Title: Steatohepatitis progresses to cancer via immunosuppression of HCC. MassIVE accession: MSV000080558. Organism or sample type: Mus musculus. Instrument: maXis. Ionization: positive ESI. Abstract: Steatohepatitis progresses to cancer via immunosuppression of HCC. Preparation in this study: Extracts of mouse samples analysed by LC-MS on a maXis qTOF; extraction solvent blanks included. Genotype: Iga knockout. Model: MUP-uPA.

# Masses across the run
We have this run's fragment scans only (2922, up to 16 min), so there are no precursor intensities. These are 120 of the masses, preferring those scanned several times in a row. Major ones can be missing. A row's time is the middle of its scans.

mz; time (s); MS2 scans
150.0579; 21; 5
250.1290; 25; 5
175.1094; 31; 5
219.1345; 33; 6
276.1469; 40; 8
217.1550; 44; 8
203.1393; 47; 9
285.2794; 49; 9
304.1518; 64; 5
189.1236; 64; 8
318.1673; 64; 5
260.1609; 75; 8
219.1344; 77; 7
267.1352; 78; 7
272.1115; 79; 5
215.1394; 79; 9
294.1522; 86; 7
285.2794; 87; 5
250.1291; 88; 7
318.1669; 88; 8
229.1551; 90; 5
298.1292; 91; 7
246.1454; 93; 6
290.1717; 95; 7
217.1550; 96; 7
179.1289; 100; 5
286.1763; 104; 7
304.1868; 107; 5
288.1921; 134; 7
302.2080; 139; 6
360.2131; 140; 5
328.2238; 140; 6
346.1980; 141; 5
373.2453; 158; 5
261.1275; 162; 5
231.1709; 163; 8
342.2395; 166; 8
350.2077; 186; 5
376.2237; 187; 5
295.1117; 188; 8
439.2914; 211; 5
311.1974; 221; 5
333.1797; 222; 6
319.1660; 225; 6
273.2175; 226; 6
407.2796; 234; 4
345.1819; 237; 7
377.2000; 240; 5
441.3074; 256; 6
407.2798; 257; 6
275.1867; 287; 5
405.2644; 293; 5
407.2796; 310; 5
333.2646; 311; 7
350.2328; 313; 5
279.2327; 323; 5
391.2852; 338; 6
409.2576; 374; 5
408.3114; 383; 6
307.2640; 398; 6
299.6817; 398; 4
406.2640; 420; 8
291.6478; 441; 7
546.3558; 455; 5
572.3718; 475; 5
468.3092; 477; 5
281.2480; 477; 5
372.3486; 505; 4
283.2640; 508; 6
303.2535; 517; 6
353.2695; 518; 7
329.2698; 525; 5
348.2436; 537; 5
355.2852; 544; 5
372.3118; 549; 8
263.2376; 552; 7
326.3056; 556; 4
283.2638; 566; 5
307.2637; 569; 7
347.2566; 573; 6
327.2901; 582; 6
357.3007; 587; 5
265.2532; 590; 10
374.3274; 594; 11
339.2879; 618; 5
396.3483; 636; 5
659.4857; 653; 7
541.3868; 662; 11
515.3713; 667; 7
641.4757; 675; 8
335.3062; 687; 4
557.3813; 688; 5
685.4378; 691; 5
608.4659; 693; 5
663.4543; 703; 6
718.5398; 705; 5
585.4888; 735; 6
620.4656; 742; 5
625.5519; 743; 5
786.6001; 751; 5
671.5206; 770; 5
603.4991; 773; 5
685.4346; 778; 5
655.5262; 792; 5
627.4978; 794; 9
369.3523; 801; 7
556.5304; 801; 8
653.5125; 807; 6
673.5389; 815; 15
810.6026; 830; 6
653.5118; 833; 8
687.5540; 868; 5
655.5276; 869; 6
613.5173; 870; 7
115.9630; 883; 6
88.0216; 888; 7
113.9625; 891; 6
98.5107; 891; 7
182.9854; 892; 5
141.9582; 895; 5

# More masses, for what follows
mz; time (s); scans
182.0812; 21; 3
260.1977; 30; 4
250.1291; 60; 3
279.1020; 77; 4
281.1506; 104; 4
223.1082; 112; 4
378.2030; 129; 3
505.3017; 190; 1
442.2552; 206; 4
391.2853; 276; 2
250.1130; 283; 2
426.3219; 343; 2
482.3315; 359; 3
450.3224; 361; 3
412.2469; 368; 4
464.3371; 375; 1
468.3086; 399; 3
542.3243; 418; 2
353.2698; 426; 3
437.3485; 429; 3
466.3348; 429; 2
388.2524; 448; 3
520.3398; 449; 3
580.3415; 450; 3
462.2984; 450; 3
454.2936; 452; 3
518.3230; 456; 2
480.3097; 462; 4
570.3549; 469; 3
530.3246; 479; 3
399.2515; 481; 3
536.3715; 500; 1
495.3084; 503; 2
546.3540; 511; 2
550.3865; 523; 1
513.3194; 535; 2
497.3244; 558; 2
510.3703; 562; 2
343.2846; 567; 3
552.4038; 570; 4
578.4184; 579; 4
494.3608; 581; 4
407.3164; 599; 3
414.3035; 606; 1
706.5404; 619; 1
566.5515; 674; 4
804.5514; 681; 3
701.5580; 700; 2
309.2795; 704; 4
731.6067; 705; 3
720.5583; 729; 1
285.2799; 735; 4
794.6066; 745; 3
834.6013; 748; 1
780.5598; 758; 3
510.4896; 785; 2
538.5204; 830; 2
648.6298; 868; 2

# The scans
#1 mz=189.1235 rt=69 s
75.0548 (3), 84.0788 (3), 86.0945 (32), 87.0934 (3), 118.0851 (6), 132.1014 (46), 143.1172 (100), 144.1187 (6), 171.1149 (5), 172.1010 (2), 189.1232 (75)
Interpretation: Putatively Gly-Leu (C8H16N2O3, [M+H]+): CC(C)CC(NC(=O)CN)C(=O)O Alternative with the same formula: Gly-Ile (CCC(C)C(N=C(O)CN)C(=O)O). (Carboxylic acids and derivatives).
Assigned peaks: 189.1232 = C8H17N2O3+ (precursor) | 143.1172 = C7H15N2O+ (CH2O2 lost) | 132.1014 = C6H14NO2+ (C2H3NO lost)

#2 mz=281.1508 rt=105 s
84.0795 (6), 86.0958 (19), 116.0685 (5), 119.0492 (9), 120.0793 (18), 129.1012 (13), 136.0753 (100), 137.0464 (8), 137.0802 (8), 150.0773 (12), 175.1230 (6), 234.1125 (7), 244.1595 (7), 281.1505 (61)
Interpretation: [M+H]+ of C14H20N2O4; probably Tyrosyl-Valine, CC(C)C(NC(=O)C(N)Cc1ccc(O)cc1)C(=O)O or a near isomer. Likely class: Carboxylic acids and derivatives.
Assigned peaks: 281.1505 = C14H21N2O4+ (precursor) | 234.1125 = C13H16NO3+ (CH5NO lost) | 175.1230 = C11H15N2+ | 136.0753 = C8H10NO+ | 129.1012 = C6H13N2O+ | 119.0492 = C8H7O+ | 86.0958 = C5H12N+

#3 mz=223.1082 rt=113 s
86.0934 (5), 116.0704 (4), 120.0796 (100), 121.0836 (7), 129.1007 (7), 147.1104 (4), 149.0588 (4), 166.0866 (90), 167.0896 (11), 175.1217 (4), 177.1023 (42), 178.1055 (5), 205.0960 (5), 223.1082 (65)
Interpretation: Neutral formula C11H14N2O3 ([M+H]+); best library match Glycyl-L-phenylalanine, SMILES c1cccc(CC(NC(=O)CN)C(=O)O)c1. A positional isomer or stereoisomer could give the same spectrum. Compound class: Organic acids and derivatives > Carboxylic acids and derivatives.
Assigned peaks: 223.1082 = C11H15N2O3+ (precursor) | 205.0960 = C11H13N2O2+ (H2O lost) | 177.1023 = C10H13N2O+ (CH2O2 lost) | 166.0866 = C9H12NO2+ (*NC(Cc1ccccc1)C(=O)O) | 149.0588 = C9H9O2+ (*C(Cc1ccccc1)C(=O)O) | 120.0796 = C8H10N+ phenylalanine immonium

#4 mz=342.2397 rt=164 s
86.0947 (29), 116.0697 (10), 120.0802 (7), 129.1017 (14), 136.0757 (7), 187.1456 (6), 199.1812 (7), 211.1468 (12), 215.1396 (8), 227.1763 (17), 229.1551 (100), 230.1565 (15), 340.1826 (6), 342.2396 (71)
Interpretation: [M+H]+ of C17H31N3O4; probably diprotin A, CCC(C)C(N)C(=O)N1CCCC1C(=O)NC(C(=O)O)C(C)CC or a near isomer. Likely class: Carboxylic acids and derivatives.
Possible structures for C17H31N3O4 [M+H]+ (probability): 0.31 diprotin A, CCC(C)C(N)C(=O)N1CCCC1C(=O)NC(C(=O)O)C(C)CC | 0.06 Leu-Pro-Ile, CCC(C)C(NC(=O)C1CCCN1C(=O)C(N)CC(C)C)C(=O)O | 0.04 Ile-Pro-Leu, CCC(C)C(N)C(=O)N1CCCC1C(=O)NC(CC(C)C)C(=O)O | 0.03 Leu-Pro-Leu, CC(C)CC(N)C(=O)N1CCCC1C(=O)NC(CC(C)C)C(=O)O | 0.56 not listed
Assigned peaks: 342.2396 = C17H32N3O4+ (precursor) | 229.1551 = C11H21N2O3+ | 215.1396 = C10H19N2O3+ | 211.1468 = C16H19+ | 136.0757 = C8H10NO+ | 129.1017 = C6H13N2O+ | 120.0802 = C8H10N+ | 116.0697 = C5H10NO2+

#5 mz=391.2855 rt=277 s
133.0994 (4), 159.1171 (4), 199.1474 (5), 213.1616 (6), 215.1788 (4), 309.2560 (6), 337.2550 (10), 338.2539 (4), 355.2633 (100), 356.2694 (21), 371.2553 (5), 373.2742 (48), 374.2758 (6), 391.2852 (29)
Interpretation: [M+H]+ of C24H38O4; probably 12-Ketolithocholic acid, CC(CCC(=O)O)C1CCC2C3CCC4CC(O)CCC4(C)C3CC(=O)C12C or a near isomer. Likely class: Steroids and steroid derivatives.
Possible structures for C24H38O4 [M+H]+ (probability): 0.29 12-Ketolithocholic acid, CC(CCC(=O)O)C1CCC2C3CCC4CC(O)CCC4(C)C3CC(=O)C12C | 0.07 CC(CCC(=O)O)C1CCC2C3CCC4CCCCC4(C)C3C(=O)C(O)C12C | 0.04 3beta-Hydroxy-11-oxo-5beta-cholan-24-oic Acid, CC(CCC(=O)O)C1CCC2C3CCC4CC(O)CCC4(C)C3C(=O)CC12C | 0.04 3a,7k-chenodeoxy-cholic-acid, CC(CCC(=O)O)C1CCC2C3C(=O)CC4CC(O)CCC4(C)C3CCC12C | 0.04 7beta-Hydroxy-12-oxo-5beta-cholan-24-oic Acid, CC(CCC(=O)O)C1CCC2C3C(O)CC4CCCCC4(C)C3CC(=O)C12C | 0.52 not listed
Assigned peaks: 391.2852 = C24H39O4+ (precursor) | 373.2742 = C24H37O3+ (H2O lost) | 355.2633 = C24H35O2+ (2 H2O lost) | 309.2560 = C23H33+ | 215.1788 = C16H23+ | 199.1474 = C15H19+

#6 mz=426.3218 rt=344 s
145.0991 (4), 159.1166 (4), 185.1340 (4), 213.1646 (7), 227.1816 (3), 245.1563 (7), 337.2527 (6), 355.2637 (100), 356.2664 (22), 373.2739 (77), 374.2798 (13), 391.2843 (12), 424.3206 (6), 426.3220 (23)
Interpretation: [M+NH4]+ of cholic acid (C24H40O5); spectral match. CC12C(O)CC3C(C(O)CC4CC(O)CCC43C)C1CCC2C(C)CCC(=O)O. Compound class: Steroids and steroid derivatives.
Assigned peaks: 426.3220 = C24H44NO5+ (precursor) | 391.2843 = C24H39O4+ (H2O + NH3 lost) | 373.2739 = C24H37O3+ (2 H2O + NH3 lost) | 355.2637 = C24H35O2+ | 337.2527 = C24H33O+ | 159.1166 = C12H15+

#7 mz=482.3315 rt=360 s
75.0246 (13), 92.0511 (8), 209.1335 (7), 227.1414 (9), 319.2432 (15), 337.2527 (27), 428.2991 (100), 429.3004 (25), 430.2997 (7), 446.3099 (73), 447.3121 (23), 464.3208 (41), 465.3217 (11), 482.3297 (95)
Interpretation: Tentatively CSCCNC(=O)CCC(C)C1CCC2C3C(O)CC4CC(O)CCC4(C)C3CC(O)C12C or a related isomer (C27H47NO4S, [M+H]+).

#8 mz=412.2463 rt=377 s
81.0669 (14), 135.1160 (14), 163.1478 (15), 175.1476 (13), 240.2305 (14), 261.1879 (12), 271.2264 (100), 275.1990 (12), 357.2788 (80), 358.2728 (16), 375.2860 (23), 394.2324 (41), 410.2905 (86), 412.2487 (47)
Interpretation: [M+H]+ of LPE 13:0, C18H38NO7P (rule-based lipid annotation). The spectrum gives chain length, not branching or attachment site.
Assigned peaks: 412.2487 = C18H39NO7P+ (precursor) | 271.2264 = C16H31O3+ | 175.1476 = C13H19+ | 163.1478 = C12H19+ | 135.1160 = C10H15+

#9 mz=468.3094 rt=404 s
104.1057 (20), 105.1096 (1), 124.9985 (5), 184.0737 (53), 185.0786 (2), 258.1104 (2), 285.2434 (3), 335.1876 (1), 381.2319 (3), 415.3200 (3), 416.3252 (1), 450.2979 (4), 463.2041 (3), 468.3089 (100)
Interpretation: lysophosphatidylcholine; LPC 14:0; C22H46NO7P; [M+H]+.
Assigned peaks: 468.3089 = C22H47NO7P+ (precursor) | 450.2979 = C22H45NO6P+ (H2O lost) | 184.0737 = C5H15NO4P+

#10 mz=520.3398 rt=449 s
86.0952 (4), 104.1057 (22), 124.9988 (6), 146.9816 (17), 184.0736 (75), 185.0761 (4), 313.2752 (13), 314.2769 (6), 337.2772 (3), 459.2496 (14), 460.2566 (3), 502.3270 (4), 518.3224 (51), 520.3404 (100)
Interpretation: Tentatively the lipid LPC 18:2 (C26H50NO7P, [M+H]+).

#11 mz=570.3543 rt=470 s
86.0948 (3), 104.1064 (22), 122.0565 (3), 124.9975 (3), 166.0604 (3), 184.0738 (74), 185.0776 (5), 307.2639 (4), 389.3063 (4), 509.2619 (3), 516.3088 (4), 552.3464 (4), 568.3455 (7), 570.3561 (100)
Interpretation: [M+H]+ of LPC 22:5, C30H52NO7P (rule-based lipid annotation).
Assigned peaks: 570.3561 = C30H53NO7P+ (precursor) | 516.3088 = C26H47NO7P+ (C4H6 lost) | 307.2639 = C20H35O2+ | 184.0738 = C5H15NO4P+ | 104.1064 = C5H14NO+

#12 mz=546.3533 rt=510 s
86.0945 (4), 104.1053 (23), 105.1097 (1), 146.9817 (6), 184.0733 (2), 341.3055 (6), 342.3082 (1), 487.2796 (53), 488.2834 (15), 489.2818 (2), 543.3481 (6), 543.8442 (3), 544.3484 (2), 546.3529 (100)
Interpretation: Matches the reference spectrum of LPC 18:0: C26H54NO7P, ion [M+Na]+. Branching and the place of the chain on the backbone are not determined. Belongs to lysophosphatidylcholine.
Assigned peaks: 546.3529 = C26H54NNaO7P+ (precursor) | 487.2796 = C23H45NaO7P+ (C3H9N lost) | 341.3055 = C21H41O3+ | 146.9817 = C2H5NaO4P+

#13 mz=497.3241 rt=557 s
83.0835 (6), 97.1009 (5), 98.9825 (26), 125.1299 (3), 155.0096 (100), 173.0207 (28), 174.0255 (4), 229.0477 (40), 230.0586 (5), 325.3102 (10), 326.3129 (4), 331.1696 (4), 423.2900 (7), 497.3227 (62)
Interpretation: Tentatively the lipid LPG O-18:1 (C24H49O8P, [M+H]+). This scan alone may not settle the call.
Assigned peaks: 497.3227 = C24H50O8P+ (precursor) | 325.3102 = C21H41O2+ | 229.0477 = C6H14O7P+ | 173.0207 = C3H10O6P+ | 155.0096 = C3H8O5P+ | 97.1009 = C7H13+

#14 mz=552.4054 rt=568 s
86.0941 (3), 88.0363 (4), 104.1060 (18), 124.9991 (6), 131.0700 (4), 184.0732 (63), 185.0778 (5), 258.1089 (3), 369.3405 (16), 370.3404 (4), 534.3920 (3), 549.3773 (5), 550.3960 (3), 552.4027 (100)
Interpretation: Level 3: LPC 20:0 | C28H58NO7P | [M+H]+.
Assigned peaks: 552.4027 = C28H59NO7P+ (precursor) | 534.3920 = C28H57NO6P+ (H2O lost) | 258.1089 = C8H21NO6P+ | 184.0732 = C5H15NO4P+ | 131.0700 = C6H11O3+ | 124.9991 = C2H6O4P+ | 104.1060 = C5H14NO+

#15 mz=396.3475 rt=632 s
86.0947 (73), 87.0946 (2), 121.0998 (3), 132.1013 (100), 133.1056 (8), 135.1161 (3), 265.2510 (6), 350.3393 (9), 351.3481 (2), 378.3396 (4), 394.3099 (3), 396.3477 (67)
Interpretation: C24H45NO3, seen as [M+H]+: FA 18:1 amide of leucine. The chain is known only by its carbons and double bonds. Class: N-acyl amide.
Assigned peaks: 396.3477 = C24H46NO3+ (precursor) | 135.1161 = C10H15+ | 132.1013 = C6H14NO2+

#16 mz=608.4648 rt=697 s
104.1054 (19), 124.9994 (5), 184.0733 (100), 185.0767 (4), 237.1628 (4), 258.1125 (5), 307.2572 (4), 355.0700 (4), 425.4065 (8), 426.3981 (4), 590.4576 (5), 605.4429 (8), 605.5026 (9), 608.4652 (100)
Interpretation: Lipid: LPC 24:0 (C32H66NO7P, [M+H]+). Branching and the place of the chain on the backbone are not determined.
Assigned peaks: 608.4652 = C32H67NO7P+ (precursor) | 237.1628 = C18H21+ | 184.0733 = C5H15NO4P+ | 124.9994 = C2H6O4P+

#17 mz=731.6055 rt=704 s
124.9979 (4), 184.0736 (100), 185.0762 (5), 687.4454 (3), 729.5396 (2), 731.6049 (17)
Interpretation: SM 36:1;O2, C41H83N2O6P, [M+H]+; sphingomyelin by its class-specific fragments.
Assigned peaks: 731.6049 = C41H84N2O6P+ (precursor) | 184.0736 = C5H15NO4P+

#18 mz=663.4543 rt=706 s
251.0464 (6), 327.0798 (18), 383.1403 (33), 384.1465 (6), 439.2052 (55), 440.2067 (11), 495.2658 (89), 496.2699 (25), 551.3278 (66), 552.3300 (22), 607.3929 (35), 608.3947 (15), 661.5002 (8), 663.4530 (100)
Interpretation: Neutral formula C42H63O4P ([M+H]+); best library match Tris(2,4-di-tert-butylphenyl)phosphate, SMILES CC(C)(C)c1ccc(OP(=O)(Oc2ccc(C(C)(C)C)cc2C(C)(C)C)Oc2ccc(C(C)(C)C)cc2C(C)(C)C)c(C(C)(C)C)c1. No standard was run, so an isomer is possible. Class: Organic acids and derivatives / Organic phosphoric acids and derivatives.
Assigned peaks: 663.4530 = C42H64O4P+ (precursor) | 551.3278 = C34H48O4P+ | 495.2658 = C30H40O4P+ | 383.1403 = C22H24O4P+

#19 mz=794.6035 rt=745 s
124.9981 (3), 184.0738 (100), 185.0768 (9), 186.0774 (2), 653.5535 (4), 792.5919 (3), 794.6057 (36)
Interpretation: Level 3: PC O-38:5 | C46H84NO7P | [M+H]+. Only the total of carbons and double bonds is known.
Assigned peaks: 794.6057 = C46H85NO7P+ (precursor) | 184.0738 = C5H15NO4P+

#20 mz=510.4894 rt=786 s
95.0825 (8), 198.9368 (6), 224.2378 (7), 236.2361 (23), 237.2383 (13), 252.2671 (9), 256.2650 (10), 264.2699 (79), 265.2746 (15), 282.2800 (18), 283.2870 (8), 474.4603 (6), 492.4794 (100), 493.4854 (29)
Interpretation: Level 3: Cer 18:1;O2/14:0 | C32H63NO3 | [M+H]+. Double-bond positions are not determined.
Assigned peaks: 252.2671 = C17H34N+ | 236.2361 = C16H30N+ | 224.2378 = C15H30N+

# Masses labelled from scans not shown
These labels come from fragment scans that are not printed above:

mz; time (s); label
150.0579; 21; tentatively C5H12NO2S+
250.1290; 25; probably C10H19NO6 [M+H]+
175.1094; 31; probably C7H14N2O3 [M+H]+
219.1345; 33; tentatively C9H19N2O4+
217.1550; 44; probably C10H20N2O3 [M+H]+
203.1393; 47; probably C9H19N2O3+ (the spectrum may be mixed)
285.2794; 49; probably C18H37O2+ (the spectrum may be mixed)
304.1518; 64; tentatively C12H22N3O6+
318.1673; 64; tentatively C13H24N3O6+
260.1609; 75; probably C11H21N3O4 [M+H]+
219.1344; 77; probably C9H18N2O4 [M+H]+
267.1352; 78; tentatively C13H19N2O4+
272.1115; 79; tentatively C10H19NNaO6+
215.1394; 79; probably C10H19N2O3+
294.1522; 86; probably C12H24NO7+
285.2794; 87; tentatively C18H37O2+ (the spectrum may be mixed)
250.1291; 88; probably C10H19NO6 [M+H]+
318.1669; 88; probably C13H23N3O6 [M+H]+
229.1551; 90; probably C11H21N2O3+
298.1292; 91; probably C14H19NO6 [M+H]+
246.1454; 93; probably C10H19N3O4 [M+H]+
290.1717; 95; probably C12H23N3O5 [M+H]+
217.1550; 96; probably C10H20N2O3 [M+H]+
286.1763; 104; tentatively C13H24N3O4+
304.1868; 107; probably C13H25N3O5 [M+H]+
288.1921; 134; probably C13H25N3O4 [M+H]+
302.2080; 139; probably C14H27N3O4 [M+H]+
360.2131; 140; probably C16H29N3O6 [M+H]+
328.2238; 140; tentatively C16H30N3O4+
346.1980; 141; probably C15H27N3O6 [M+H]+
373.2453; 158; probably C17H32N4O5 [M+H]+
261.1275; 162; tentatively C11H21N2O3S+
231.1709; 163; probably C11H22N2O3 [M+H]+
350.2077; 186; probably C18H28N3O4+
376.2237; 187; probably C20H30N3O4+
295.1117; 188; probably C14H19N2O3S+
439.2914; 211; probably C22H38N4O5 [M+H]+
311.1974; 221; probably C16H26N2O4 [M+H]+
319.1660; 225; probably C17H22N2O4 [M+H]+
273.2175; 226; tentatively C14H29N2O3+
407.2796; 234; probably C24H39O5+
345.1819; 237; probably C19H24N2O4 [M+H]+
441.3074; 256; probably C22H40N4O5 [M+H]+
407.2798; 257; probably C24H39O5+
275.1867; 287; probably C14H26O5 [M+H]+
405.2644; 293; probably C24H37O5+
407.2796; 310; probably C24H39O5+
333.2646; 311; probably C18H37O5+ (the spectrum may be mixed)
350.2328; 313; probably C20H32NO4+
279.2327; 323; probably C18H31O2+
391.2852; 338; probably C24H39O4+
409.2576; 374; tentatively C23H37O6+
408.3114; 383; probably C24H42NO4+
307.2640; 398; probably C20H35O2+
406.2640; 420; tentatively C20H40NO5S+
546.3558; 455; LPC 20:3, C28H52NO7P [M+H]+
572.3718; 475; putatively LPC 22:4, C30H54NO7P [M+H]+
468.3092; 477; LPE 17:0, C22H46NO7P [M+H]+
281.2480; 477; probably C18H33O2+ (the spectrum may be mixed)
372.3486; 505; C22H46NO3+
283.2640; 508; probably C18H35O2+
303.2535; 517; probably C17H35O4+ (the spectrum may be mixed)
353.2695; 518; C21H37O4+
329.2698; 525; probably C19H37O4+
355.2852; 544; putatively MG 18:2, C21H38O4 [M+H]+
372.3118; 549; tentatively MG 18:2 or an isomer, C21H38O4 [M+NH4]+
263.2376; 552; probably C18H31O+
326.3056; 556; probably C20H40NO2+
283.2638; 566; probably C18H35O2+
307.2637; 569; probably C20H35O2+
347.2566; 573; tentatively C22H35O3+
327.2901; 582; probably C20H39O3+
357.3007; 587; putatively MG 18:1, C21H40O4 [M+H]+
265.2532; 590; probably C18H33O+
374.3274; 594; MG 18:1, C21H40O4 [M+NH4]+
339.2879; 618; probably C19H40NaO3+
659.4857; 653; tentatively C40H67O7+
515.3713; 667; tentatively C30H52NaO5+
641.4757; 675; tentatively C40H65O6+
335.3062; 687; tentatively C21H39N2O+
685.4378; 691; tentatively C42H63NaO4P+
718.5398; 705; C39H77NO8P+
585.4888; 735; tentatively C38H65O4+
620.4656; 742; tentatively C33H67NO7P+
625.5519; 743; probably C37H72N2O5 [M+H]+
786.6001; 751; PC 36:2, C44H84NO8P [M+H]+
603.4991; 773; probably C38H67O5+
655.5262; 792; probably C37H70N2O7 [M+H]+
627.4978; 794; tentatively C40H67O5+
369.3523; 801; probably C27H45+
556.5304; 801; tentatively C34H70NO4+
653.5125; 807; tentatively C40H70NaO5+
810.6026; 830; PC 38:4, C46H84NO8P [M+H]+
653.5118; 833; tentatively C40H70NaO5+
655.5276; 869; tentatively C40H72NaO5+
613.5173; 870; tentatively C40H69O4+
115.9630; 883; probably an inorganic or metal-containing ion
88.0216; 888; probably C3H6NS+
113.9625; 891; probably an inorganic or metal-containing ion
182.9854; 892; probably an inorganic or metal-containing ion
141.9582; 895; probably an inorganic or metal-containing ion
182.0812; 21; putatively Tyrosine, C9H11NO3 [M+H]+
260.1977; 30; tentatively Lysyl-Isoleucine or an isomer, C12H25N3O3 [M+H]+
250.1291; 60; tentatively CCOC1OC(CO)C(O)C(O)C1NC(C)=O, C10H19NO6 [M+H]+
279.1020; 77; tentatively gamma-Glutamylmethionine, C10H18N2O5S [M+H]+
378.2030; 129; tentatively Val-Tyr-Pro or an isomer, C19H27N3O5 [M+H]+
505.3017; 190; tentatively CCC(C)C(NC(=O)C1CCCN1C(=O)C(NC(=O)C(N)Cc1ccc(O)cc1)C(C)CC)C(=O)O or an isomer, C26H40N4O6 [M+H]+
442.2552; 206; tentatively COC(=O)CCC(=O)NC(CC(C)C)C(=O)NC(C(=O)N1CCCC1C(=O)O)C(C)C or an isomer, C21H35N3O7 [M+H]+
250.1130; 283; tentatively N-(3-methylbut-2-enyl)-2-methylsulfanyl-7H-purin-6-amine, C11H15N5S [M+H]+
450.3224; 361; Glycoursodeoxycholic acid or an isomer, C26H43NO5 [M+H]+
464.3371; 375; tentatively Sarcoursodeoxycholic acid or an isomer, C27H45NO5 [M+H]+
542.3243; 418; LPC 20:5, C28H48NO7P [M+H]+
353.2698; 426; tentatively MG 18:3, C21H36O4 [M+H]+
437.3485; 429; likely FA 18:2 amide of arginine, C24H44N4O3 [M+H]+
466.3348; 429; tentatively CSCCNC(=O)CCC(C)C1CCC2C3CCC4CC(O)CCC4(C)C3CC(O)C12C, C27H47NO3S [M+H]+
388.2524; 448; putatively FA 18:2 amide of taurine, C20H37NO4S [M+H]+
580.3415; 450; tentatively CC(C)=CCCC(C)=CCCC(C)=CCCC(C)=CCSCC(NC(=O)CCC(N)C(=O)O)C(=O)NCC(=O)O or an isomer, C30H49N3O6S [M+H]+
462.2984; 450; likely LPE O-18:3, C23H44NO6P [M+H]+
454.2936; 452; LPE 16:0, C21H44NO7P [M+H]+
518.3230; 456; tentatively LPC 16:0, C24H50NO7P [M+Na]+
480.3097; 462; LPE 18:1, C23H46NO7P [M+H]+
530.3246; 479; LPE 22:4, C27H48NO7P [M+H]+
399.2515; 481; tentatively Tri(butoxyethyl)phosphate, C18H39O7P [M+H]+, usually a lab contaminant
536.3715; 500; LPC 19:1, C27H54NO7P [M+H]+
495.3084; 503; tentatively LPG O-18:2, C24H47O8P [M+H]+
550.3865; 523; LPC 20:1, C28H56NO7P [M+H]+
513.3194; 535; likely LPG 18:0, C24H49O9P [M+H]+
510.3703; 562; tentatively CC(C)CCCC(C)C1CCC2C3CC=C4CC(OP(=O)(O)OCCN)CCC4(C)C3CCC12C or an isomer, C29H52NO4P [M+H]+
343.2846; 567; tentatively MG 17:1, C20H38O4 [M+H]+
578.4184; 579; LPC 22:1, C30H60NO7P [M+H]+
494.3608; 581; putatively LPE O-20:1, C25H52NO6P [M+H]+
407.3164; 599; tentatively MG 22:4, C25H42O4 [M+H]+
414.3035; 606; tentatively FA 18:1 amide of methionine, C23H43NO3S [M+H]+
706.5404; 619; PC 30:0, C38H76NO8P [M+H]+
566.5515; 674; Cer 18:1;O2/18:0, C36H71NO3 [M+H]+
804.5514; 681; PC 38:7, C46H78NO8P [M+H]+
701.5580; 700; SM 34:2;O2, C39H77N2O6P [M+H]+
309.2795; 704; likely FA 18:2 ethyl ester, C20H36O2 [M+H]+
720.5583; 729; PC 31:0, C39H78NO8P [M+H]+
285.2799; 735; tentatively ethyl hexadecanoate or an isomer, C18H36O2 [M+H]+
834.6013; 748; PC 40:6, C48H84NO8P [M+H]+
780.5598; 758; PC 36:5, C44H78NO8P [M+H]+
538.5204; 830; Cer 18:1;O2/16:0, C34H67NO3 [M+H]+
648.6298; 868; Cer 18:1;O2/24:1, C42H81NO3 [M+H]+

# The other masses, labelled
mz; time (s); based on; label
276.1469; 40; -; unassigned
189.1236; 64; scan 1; putatively Gly-Leu or an isomer, C8H16N2O3 [M+H]+
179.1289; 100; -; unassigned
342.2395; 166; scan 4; likely diprotin A or an isomer, C17H31N3O4 [M+H]+
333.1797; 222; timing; probably [M+Na]+ of the molecule that gives 311.1974 (C16H26N2O4)
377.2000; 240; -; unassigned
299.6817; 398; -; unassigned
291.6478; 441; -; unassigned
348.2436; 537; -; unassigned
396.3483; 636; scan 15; putatively FA 18:1 amide of leucine, C24H45NO3 [M+H]+
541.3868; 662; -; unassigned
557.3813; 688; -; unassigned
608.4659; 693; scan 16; LPC 24:0, C32H66NO7P [M+H]+
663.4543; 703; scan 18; putatively Tris(2,4-di-tert-butylphenyl)phosphate, C42H63O4P [M+H]+, usually a lab contaminant
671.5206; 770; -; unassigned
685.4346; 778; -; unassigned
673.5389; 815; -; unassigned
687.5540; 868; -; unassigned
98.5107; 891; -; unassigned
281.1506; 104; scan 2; likely Tyrosyl-Valine or an isomer, C14H20N2O4 [M+H]+
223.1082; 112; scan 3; putatively Glycyl-L-phenylalanine, C11H14N2O3 [M+H]+
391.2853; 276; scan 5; likely 12-Ketolithocholic acid or an isomer, C24H38O4 [M+H]+
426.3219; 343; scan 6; putatively cholic acid, C24H40O5 [M+NH4]+
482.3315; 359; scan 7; tentatively CSCCNC(=O)CCC(C)C1CCC2C3C(O)CC4CC(O)CCC4(C)C3CC(O)C12C or an isomer, C27H47NO4S [M+H]+
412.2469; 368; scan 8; LPE 13:0, C18H38NO7P [M+H]+
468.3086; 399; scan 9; LPC 14:0, C22H46NO7P [M+H]+
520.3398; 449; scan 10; tentatively LPC 18:2, C26H50NO7P [M+H]+
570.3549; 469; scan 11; LPC 22:5, C30H52NO7P [M+H]+
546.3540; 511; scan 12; putatively LPC 18:0, C26H54NO7P [M+Na]+
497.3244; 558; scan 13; tentatively LPG O-18:1, C24H49O8P [M+H]+
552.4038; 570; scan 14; LPC 20:0, C28H58NO7P [M+H]+
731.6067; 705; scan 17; SM 36:1;O2, C41H83N2O6P [M+H]+
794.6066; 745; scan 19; PC O-38:5, C46H84NO7P [M+H]+
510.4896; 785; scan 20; Cer 18:1;O2/14:0, C32H63NO3 [M+H]+

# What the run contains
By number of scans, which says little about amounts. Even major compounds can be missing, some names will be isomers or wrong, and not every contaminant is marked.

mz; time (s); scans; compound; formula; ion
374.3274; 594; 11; MG 18:1; C21H40O4; [M+NH4]+
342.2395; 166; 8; likely diprotin A or an isomer; C17H31N3O4; [M+H]+
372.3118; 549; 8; tentatively MG 18:2 or an isomer; C21H38O4; [M+NH4]+
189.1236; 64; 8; putatively Gly-Leu or an isomer; C8H16N2O3; [M+H]+
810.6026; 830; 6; PC 38:4; C46H84NO8P; [M+H]+
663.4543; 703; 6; putatively Tris(2,4-di-tert-butylphenyl)phosphate, usually a lab contaminant; C42H63O4P; [M+H]+
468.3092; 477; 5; LPE 17:0; C22H46NO7P; [M+H]+
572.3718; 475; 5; putatively LPC 22:4; C30H54NO7P; [M+H]+
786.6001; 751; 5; PC 36:2; C44H84NO8P; [M+H]+
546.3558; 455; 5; LPC 20:3; C28H52NO7P; [M+H]+
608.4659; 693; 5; LPC 24:0; C32H66NO7P; [M+H]+
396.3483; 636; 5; putatively FA 18:1 amide of leucine; C24H45NO3; [M+H]+
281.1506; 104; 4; likely Tyrosyl-Valine or an isomer; C14H20N2O4; [M+H]+
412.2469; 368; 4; LPE 13:0; C18H38NO7P; [M+H]+
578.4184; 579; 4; LPC 22:1; C30H60NO7P; [M+H]+
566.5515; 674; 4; Cer 18:1;O2/18:0; C36H71NO3; [M+H]+
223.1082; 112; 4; putatively Glycyl-L-phenylalanine; C11H14N2O3; [M+H]+
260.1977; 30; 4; tentatively Lysyl-Isoleucine or an isomer; C12H25N3O3; [M+H]+
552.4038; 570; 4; LPC 20:0; C28H58NO7P; [M+H]+
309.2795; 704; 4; likely FA 18:2 ethyl ester; C20H36O2; [M+H]+
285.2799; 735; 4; tentatively ethyl hexadecanoate or an isomer; C18H36O2; [M+H]+
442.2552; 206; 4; tentatively COC(=O)CCC(=O)NC(CC(C)C)C(=O)NC(C(=O)N1CCCC1C(=O)O)C(C)C or an isomer; C21H35N3O7; [M+H]+
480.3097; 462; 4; LPE 18:1; C23H46NO7P; [M+H]+
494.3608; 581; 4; putatively LPE O-20:1; C25H52NO6P; [M+H]+
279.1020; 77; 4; tentatively gamma-Glutamylmethionine; C10H18N2O5S; [M+H]+
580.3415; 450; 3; tentatively CC(C)=CCCC(C)=CCCC(C)=CCCC(C)=CCSCC(NC(=O)CCC(N)C(=O)O)C(=O)NCC(=O)O or an isomer; C30H49N3O6S; [M+H]+
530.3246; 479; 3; LPE 22:4; C27H48NO7P; [M+H]+
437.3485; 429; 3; likely FA 18:2 amide of arginine; C24H44N4O3; [M+H]+
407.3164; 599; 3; tentatively MG 22:4; C25H42O4; [M+H]+
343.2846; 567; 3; tentatively MG 17:1; C20H38O4; [M+H]+
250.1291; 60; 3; tentatively CCOC1OC(CO)C(O)C(O)C1NC(C)=O; C10H19NO6; [M+H]+
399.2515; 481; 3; tentatively Tri(butoxyethyl)phosphate, usually a lab contaminant; C18H39O7P; [M+H]+
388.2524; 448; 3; putatively FA 18:2 amide of taurine; C20H37NO4S; [M+H]+
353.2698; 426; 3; tentatively MG 18:3; C21H36O4; [M+H]+
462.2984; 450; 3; likely LPE O-18:3; C23H44NO6P; [M+H]+
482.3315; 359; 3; tentatively CSCCNC(=O)CCC(C)C1CCC2C3C(O)CC4CC(O)CCC4(C)C3CC(O)C12C or an isomer; C27H47NO4S; [M+H]+
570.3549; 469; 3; LPC 22:5; C30H52NO7P; [M+H]+
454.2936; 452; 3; LPE 16:0; C21H44NO7P; [M+H]+
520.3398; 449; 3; tentatively LPC 18:2; C26H50NO7P; [M+H]+
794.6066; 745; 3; PC O-38:5; C46H84NO7P; [M+H]+
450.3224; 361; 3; Glycoursodeoxycholic acid or an isomer; C26H43NO5; [M+H]+
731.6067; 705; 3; SM 36:1;O2; C41H83N2O6P; [M+H]+
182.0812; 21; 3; putatively Tyrosine; C9H11NO3; [M+H]+
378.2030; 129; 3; tentatively Val-Tyr-Pro or an isomer; C19H27N3O5; [M+H]+
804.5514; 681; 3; PC 38:7; C46H78NO8P; [M+H]+
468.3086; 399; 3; LPC 14:0; C22H46NO7P; [M+H]+
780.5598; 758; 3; PC 36:5; C44H78NO8P; [M+H]+
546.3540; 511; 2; putatively LPC 18:0; C26H54NO7P; [M+Na]+
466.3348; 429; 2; tentatively CSCCNC(=O)CCC(C)C1CCC2C3CCC4CC(O)CCC4(C)C3CC(O)C12C; C27H47NO3S; [M+H]+
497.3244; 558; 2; tentatively LPG O-18:1; C24H49O8P; [M+H]+
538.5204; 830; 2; Cer 18:1;O2/16:0; C34H67NO3; [M+H]+
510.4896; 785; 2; Cer 18:1;O2/14:0; C32H63NO3; [M+H]+
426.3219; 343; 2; putatively cholic acid; C24H40O5; [M+NH4]+
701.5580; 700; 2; SM 34:2;O2; C39H77N2O6P; [M+H]+
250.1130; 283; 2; tentatively N-(3-methylbut-2-enyl)-2-methylsulfanyl-7H-purin-6-amine; C11H15N5S; [M+H]+
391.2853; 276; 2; likely 12-Ketolithocholic acid or an isomer; C24H38O4; [M+H]+
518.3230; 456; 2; tentatively LPC 16:0; C24H50NO7P; [M+Na]+
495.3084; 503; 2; tentatively LPG O-18:2; C24H47O8P; [M+H]+
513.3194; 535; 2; likely LPG 18:0; C24H49O9P; [M+H]+
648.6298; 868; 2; Cer 18:1;O2/24:1; C42H81NO3; [M+H]+
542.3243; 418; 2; LPC 20:5; C28H48NO7P; [M+H]+
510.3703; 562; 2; tentatively CC(C)CCCC(C)C1CCC2C3CC=C4CC(OP(=O)(O)OCCN)CCC4(C)C3CCC12C or an isomer; C29H52NO4P; [M+H]+
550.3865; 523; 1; LPC 20:1; C28H56NO7P; [M+H]+
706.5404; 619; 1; PC 30:0; C38H76NO8P; [M+H]+
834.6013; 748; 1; PC 40:6; C48H84NO8P; [M+H]+
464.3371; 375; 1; tentatively Sarcoursodeoxycholic acid or an isomer; C27H45NO5; [M+H]+
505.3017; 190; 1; tentatively CCC(C)C(NC(=O)C1CCCN1C(=O)C(NC(=O)C(N)Cc1ccc(O)cc1)C(C)CC)C(=O)O or an isomer; C26H40N4O6; [M+H]+
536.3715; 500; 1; LPC 19:1; C27H54NO7P; [M+H]+
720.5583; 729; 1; PC 31:0; C39H78NO8P; [M+H]+
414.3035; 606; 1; tentatively FA 18:1 amide of methionine; C23H43NO3S; [M+H]+